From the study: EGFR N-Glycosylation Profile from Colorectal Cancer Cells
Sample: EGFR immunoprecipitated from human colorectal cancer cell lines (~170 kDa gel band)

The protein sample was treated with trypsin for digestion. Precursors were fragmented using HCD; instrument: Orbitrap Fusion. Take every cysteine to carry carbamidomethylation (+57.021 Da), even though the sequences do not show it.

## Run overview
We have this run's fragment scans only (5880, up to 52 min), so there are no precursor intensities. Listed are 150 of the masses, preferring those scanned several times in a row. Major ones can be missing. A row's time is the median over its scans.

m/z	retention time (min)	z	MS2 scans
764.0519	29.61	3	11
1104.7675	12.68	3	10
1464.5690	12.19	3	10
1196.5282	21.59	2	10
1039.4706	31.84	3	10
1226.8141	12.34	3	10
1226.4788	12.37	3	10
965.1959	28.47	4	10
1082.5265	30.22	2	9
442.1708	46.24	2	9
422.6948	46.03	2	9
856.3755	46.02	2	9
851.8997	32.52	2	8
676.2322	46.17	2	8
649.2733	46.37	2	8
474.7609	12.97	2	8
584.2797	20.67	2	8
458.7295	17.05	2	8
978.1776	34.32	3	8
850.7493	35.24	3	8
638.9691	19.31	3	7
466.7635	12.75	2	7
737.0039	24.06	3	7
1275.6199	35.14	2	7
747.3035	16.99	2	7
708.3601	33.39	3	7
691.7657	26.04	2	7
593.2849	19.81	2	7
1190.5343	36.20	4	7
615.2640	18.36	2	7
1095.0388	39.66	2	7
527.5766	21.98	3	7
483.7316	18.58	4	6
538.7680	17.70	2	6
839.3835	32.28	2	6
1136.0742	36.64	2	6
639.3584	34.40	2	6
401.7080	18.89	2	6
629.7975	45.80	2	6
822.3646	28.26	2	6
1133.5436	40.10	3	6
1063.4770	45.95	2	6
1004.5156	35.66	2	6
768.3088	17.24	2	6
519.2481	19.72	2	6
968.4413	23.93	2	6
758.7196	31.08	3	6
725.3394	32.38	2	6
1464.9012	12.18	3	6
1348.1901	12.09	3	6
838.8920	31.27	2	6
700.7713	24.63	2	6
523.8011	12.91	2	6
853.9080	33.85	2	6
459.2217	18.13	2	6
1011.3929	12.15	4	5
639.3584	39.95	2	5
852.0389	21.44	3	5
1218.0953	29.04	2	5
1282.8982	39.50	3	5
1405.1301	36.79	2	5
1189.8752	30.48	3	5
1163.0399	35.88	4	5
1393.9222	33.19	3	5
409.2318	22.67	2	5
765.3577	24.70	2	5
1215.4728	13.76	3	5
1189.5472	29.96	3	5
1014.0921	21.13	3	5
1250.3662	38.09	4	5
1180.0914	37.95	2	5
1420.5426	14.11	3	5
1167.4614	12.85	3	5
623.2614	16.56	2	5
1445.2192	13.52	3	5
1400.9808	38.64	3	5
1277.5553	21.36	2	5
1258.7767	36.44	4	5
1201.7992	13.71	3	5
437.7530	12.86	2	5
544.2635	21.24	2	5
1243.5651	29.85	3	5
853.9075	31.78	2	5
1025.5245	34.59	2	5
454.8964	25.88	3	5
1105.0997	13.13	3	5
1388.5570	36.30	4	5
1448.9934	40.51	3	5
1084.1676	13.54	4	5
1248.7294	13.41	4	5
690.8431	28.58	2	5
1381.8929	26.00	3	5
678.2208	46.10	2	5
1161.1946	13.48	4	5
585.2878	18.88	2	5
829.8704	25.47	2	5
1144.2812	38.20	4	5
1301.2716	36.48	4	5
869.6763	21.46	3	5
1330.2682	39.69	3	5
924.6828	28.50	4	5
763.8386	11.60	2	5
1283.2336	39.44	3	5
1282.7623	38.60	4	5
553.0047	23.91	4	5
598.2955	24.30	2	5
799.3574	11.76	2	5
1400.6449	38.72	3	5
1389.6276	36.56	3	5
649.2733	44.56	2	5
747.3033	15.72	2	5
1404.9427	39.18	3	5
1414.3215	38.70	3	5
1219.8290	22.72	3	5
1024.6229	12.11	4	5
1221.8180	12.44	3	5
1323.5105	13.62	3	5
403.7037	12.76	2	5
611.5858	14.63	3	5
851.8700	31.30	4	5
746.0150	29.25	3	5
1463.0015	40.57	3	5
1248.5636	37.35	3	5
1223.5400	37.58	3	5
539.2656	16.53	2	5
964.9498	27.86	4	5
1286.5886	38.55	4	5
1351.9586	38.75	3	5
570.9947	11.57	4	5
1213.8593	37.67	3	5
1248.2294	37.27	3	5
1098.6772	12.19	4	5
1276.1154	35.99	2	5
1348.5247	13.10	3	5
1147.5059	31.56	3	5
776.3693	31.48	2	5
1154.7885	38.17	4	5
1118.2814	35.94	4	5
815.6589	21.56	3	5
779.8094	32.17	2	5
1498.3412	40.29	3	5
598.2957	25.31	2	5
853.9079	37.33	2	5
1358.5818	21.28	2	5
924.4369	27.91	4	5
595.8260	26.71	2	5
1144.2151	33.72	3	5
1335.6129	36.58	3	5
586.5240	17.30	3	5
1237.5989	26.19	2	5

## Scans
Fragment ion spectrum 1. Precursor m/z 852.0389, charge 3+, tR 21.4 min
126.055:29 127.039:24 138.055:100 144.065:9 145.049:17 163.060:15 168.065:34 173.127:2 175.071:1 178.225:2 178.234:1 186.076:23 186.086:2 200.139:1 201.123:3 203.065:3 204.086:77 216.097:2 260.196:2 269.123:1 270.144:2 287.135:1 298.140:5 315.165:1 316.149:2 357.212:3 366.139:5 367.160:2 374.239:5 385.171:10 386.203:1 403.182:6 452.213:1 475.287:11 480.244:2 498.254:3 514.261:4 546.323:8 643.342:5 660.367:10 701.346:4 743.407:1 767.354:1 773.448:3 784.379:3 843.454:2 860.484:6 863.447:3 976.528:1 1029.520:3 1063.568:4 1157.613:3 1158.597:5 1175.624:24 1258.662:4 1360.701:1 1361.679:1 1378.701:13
Peaks accounted for:
y2 +IK 260.196
y3 +N 374.239
y4 +T 475.287
y5 +A 546.323
y6 +N 660.367
y7 +I 773.448
y8 +S 860.484
b2 +DS 203.065
b3 +L 316.149
b4 +S 403.182
b7 +INA 701.346
b10 +TNI 1029.520
y3-NH3 357.212
y6-NH3 643.342
y8-NH3 843.454
b3-H2O 298.140
b4-H2O 385.171
b5-H2O 498.254
b8-H2O 784.379
a2 175.071
HexNAc fragment 138.055
HexNAc fragment 144.065
HexNAc-2H2O 168.065
HexNAc-H2O 186.076
HexNAc 204.086
HexHexNAc 366.139
Y0 1175.624
Y1 1378.701
internal-SL-CO 173.127
internal-NA 186.086
internal-SL 201.123
internal-TN 216.097
internal-NAT-H2O 269.123
internal-NAT 287.135
internal-SIN 315.165
internal-SINA 386.203
Rank 1: DSLSIN[+1378.4757]ATNIK
Confidence: 90%
From: Epidermal growth factor receptor (EGFR, P00533)

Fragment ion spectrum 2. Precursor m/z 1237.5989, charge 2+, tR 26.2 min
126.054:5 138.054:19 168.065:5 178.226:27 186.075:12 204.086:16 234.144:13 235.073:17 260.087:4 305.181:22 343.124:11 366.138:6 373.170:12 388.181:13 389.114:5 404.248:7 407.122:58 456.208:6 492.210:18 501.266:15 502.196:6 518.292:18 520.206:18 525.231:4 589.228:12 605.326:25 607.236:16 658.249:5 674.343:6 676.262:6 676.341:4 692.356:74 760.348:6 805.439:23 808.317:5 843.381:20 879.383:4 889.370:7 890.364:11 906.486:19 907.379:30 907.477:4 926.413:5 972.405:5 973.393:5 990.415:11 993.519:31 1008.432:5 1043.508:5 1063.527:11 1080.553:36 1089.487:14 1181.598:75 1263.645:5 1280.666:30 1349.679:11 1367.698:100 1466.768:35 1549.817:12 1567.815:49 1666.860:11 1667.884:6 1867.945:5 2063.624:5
Peaks accounted for:
y2 +SK 234.144
y3 +A 305.181
y4 +V 404.248
y5 +N 518.292
y6 +S 605.326
y7 +S 692.356
y8 +I 805.439
y9 +T 906.486
y10 +S 993.519
y11 +S 1080.553
y12 +T 1181.598
y13 +V 1280.666
y14 +S 1367.698
y15 +V 1466.768
y16 +T 1567.815
y19 +SNV 1867.945
b2 +M[+15.9949]S 235.073
b4 +GD 407.122
b5 +L 520.206
b6 +S 607.236
b8 +SN 808.317
b9 +V 907.379
b10 +T 1008.432
y5-NH3 501.266
y7-H2O 674.343
y11-NH3 1063.527
y13-NH3 1263.645
y14-H2O 1349.679
b4-CH4SO 343.124
b4-H2O 389.114
b5-CH4SO 456.208
b5-H2O 502.196
b6-H2O 589.228
b7-H2O 676.262
b9-CH4SO 843.381
b9-H2O 889.370
b10-H2O 990.415
b11-H2O 1089.487
a5 492.210
a9 879.383
internal-SGD 260.087
internal-SGDL 373.170
internal-SSNV 388.181
Rank 1: M[+15.9949]SGDLSSNVTVSVTSSTISSNVASK
Confidence: 99%
From: Keratin, type II cytoskeletal 2 epidermal (KRT2, P35908) (or a close relative), a common contaminant

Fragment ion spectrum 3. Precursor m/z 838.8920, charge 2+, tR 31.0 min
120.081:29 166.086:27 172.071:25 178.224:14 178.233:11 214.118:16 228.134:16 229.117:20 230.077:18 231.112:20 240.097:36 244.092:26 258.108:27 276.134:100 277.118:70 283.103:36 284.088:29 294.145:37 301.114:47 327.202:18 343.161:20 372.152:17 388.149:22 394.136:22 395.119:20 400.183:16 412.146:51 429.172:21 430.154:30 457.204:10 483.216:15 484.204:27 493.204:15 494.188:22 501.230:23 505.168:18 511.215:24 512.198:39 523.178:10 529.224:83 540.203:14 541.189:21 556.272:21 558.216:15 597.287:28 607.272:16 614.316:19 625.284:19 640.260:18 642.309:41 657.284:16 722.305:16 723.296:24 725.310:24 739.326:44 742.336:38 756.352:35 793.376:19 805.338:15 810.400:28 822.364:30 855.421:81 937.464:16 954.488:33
Peaks accounted for:
y1 +F 166.086
y2 +Q 294.145
y6 723.296
y7 +V 822.364
b5 529.224
b6 +I 642.309
b7 +N 756.352
b8 +V 855.421
b9 +V 954.488
y2-H2O 276.134
y2-NH3 277.118
y7-NH3 805.338
b5-H2O 511.215
b5-NH3 512.198
b6-NH3 625.284
b7-NH3 739.326
b9-NH3 937.464
a5 501.230
a6 614.316
internal-EGN-H2O 283.103
internal-EGN 301.114
internal-INV 327.202
internal-DNI 343.161
internal-NEQ 372.152
internal-VEGN 400.183
internal-GNEQ 429.172
internal-EGNE 430.154
internal-DNIN 457.204
imm F 120.081
Rank 1: LGEDNINVVEGNEQF
Confidence: 99%
From: Serine protease 1 (PRSS1, P00760, Bos taurus), a common contaminant

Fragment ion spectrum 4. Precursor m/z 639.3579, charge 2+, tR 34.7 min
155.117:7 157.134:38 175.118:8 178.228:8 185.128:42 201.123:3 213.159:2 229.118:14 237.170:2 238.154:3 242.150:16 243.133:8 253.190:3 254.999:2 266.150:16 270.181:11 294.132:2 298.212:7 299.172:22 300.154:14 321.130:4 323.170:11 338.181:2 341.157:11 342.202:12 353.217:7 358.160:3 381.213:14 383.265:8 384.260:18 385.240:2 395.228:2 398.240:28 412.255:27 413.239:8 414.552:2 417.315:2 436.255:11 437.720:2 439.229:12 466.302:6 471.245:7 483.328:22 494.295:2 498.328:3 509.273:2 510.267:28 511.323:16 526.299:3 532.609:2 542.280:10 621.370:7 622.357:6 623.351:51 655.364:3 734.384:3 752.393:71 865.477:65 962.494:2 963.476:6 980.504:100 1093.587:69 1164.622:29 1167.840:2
Peaks accounted for:
y1 +R 175.118
y2 +Y 338.181
y3 +T 439.229
y4 +A 510.267
y5 +I 623.351
y6 +E 752.393
y7 +L 865.477
y8 +D 980.504
y9 +L 1093.587
y10 +A 1164.622
b2 +LA 185.128
b3 +L 298.212
b4 +D 413.239
b6 +LE 655.364
y6-H2O 734.384
y8-H2O 962.494
y8-NH3 963.476
b4-H2O 395.228
a2 157.134
internal-LD-CO 201.123
internal-LD 229.118
internal-LE 243.133
internal-ALD 300.154
internal-LDL 342.202
internal-DLE 358.160
internal-LDLE 471.245
Rank 1: LALDLEIATYR
Confidence: 80%
Runners-up: LALDIEIATYR (confidence 15%)
I/L variants: identical fragment masses.
From: Keratin, type II cytoskeletal 1 (KRT1, P04264) (or a close relative), a common contaminant

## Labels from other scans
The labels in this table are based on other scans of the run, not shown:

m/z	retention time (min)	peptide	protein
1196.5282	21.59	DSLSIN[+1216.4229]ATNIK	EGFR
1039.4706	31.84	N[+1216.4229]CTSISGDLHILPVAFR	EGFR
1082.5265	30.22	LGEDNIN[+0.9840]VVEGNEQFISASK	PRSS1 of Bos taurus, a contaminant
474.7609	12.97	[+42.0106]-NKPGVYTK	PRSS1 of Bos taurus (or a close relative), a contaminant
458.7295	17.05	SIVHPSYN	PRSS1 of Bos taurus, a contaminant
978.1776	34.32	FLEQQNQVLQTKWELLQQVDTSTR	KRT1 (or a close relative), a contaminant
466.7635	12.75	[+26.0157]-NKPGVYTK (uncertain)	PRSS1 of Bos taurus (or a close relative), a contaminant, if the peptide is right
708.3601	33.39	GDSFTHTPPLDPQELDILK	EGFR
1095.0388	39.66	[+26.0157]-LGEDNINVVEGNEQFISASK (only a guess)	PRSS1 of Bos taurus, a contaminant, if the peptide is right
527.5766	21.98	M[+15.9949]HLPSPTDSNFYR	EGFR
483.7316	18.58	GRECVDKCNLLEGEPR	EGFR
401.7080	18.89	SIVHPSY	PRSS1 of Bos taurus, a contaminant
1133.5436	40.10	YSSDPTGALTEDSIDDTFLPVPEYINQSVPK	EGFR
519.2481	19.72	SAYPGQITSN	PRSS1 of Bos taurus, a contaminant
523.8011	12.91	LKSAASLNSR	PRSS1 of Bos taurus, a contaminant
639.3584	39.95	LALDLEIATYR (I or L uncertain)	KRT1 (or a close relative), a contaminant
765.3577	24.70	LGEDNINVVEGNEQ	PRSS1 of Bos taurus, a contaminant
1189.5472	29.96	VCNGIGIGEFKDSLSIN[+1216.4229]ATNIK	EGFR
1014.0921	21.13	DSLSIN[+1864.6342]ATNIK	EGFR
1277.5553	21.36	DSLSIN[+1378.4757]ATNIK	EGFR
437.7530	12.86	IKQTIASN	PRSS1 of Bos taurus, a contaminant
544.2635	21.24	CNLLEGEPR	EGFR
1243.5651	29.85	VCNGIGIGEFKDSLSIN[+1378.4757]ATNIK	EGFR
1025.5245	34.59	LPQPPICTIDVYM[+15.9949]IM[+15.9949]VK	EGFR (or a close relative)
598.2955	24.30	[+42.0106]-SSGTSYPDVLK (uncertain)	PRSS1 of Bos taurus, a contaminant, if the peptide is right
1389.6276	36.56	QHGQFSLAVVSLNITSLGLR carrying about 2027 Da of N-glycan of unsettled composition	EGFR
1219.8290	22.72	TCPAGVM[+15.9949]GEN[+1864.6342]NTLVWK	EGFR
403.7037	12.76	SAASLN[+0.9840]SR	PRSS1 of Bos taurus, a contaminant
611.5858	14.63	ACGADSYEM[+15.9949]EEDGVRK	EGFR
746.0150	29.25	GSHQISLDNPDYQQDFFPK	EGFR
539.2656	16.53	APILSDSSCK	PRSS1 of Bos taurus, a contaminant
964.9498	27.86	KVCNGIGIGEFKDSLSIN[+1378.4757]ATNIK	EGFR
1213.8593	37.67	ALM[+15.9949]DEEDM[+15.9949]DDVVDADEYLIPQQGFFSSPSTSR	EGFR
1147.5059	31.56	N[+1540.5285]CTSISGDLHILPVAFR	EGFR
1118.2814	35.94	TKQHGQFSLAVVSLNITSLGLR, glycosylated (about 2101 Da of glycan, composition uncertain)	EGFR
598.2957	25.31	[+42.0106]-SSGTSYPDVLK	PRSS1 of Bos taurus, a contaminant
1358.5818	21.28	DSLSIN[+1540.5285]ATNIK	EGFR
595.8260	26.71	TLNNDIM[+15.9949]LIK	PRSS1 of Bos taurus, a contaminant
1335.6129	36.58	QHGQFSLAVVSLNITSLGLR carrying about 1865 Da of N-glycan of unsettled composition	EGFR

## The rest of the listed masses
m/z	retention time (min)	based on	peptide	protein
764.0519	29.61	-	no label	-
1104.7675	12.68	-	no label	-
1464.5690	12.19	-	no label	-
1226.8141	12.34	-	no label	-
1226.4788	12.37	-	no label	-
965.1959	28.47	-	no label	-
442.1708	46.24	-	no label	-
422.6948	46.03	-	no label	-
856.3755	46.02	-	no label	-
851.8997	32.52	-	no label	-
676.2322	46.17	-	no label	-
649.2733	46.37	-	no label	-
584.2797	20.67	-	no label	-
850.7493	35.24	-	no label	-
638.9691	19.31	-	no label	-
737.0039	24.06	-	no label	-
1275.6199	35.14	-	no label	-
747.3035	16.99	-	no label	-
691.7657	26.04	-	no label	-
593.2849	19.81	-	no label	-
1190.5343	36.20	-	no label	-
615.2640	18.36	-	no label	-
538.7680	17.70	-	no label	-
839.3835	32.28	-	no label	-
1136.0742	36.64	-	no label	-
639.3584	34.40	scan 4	LALDLEIATYR (I or L uncertain)	KRT1 (or a close relative), a contaminant
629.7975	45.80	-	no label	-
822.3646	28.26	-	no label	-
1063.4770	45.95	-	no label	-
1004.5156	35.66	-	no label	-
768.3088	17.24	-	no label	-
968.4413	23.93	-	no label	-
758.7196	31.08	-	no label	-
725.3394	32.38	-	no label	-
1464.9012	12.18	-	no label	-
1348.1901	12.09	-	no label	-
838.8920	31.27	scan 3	LGEDNINVVEGNEQF	PRSS1 of Bos taurus, a contaminant
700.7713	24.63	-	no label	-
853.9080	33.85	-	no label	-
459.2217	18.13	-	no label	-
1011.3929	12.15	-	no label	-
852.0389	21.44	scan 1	DSLSIN[+1378.4757]ATNIK	EGFR
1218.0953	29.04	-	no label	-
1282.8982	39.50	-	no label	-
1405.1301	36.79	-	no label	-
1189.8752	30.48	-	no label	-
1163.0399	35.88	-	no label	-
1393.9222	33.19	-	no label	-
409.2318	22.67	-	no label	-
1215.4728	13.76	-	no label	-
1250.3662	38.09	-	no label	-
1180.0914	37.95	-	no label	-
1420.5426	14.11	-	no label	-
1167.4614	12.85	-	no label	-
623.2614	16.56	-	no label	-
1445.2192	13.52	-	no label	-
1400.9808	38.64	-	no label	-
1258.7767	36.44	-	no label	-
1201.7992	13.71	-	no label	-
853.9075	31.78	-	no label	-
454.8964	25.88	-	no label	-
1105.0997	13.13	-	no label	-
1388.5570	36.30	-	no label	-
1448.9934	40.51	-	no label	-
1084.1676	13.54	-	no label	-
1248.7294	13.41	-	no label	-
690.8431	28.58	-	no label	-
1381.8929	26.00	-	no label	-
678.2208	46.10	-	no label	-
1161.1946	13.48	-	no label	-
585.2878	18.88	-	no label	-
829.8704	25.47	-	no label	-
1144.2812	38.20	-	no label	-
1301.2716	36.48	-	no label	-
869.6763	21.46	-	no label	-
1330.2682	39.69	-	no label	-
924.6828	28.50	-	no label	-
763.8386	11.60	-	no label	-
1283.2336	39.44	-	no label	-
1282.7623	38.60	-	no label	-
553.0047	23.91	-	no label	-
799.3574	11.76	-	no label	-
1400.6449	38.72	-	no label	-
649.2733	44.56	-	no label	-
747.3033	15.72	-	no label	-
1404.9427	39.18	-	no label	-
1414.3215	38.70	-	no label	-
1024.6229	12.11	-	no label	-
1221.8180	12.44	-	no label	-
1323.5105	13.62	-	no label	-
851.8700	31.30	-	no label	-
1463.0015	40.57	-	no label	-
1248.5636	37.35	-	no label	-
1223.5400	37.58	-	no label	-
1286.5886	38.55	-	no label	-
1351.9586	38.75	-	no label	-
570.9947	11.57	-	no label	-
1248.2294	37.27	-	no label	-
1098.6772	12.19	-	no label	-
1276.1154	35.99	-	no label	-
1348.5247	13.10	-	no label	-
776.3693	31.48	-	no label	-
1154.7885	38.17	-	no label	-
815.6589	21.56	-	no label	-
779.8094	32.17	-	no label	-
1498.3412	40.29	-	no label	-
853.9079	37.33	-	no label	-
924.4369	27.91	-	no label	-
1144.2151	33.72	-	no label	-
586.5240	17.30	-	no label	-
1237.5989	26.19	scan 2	M[+15.9949]SGDLSSNVTVSVTSSTISSNVASK	KRT2 (or a close relative), a contaminant

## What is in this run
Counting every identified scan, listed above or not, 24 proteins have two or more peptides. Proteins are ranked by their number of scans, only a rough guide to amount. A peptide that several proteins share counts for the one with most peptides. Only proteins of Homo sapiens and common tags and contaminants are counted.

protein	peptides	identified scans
Epidermal growth factor receptor (EGFR, P00533)	122	439
Serine protease 1 (PRSS1, P00760, Bos taurus), a common contaminant	77	370
Keratin, type II cytoskeletal 1 (KRT1, P04264), a common contaminant	61	162
Keratin, type I cytoskeletal 10 (KRT10, P13645), a common contaminant	40	80
Keratin, type I cytoskeletal 9 (KRT9, P35527), a common contaminant	33	69
Keratin, type II cytoskeletal 2 epidermal (KRT2, P35908), a common contaminant	34	58
Glycogen debranching enzyme (AGL, P35573)	20	23
Keratin, type I cytoskeletal 14 (KRT14, P02533), a common contaminant	18	22
Keratin, type II cytoskeletal 6A (KRT6A, P02538) (or a close relative), a common contaminant	16	19
Keratin, type II cytoskeletal 5 (KRT5, P13647), a common contaminant	11	14
Albumin (ALB, P02769, Bos taurus), a common contaminant	10	10
Alpha-2-macroglobulin (A2M, Q7SIH1, Bos taurus), a common contaminant	8	8
Clathrin heavy chain 1 (CLTC, Q00610)	5	6
Stress-70 protein, mitochondrial (HSPA9, P38646)	3	3
Ubiquitin-ribosomal protein eL40 fusion protein (UBA52, P62987) (or a close relative)	3	3
Hornerin (HRNR, Q86YZ3), a common contaminant	3	3
Keratin, type II cytoskeletal 4 (KRT4, P19013), a common contaminant	3	3
Trinucleotide repeat-containing gene 6B protein (TNRC6B, Q9UPQ9)	2	3
Eukaryotic translation initiation factor 3 subunit A (EIF3A, Q14152)	2	2
Keratin, type II cytoskeletal 6C (KRT6C, P48668) (or a close relative), a common contaminant	2	2
Keratin, type I cytoskeletal 16 (KRT16, P08779), a common contaminant	2	2
Golgi apparatus protein 1 (GLG1, Q92896)	2	2
Dermcidin (DCD, P81605), a common contaminant	2	2
Bifunctional glutamate/proline--tRNA ligase (EPRS1, P07814)	2	2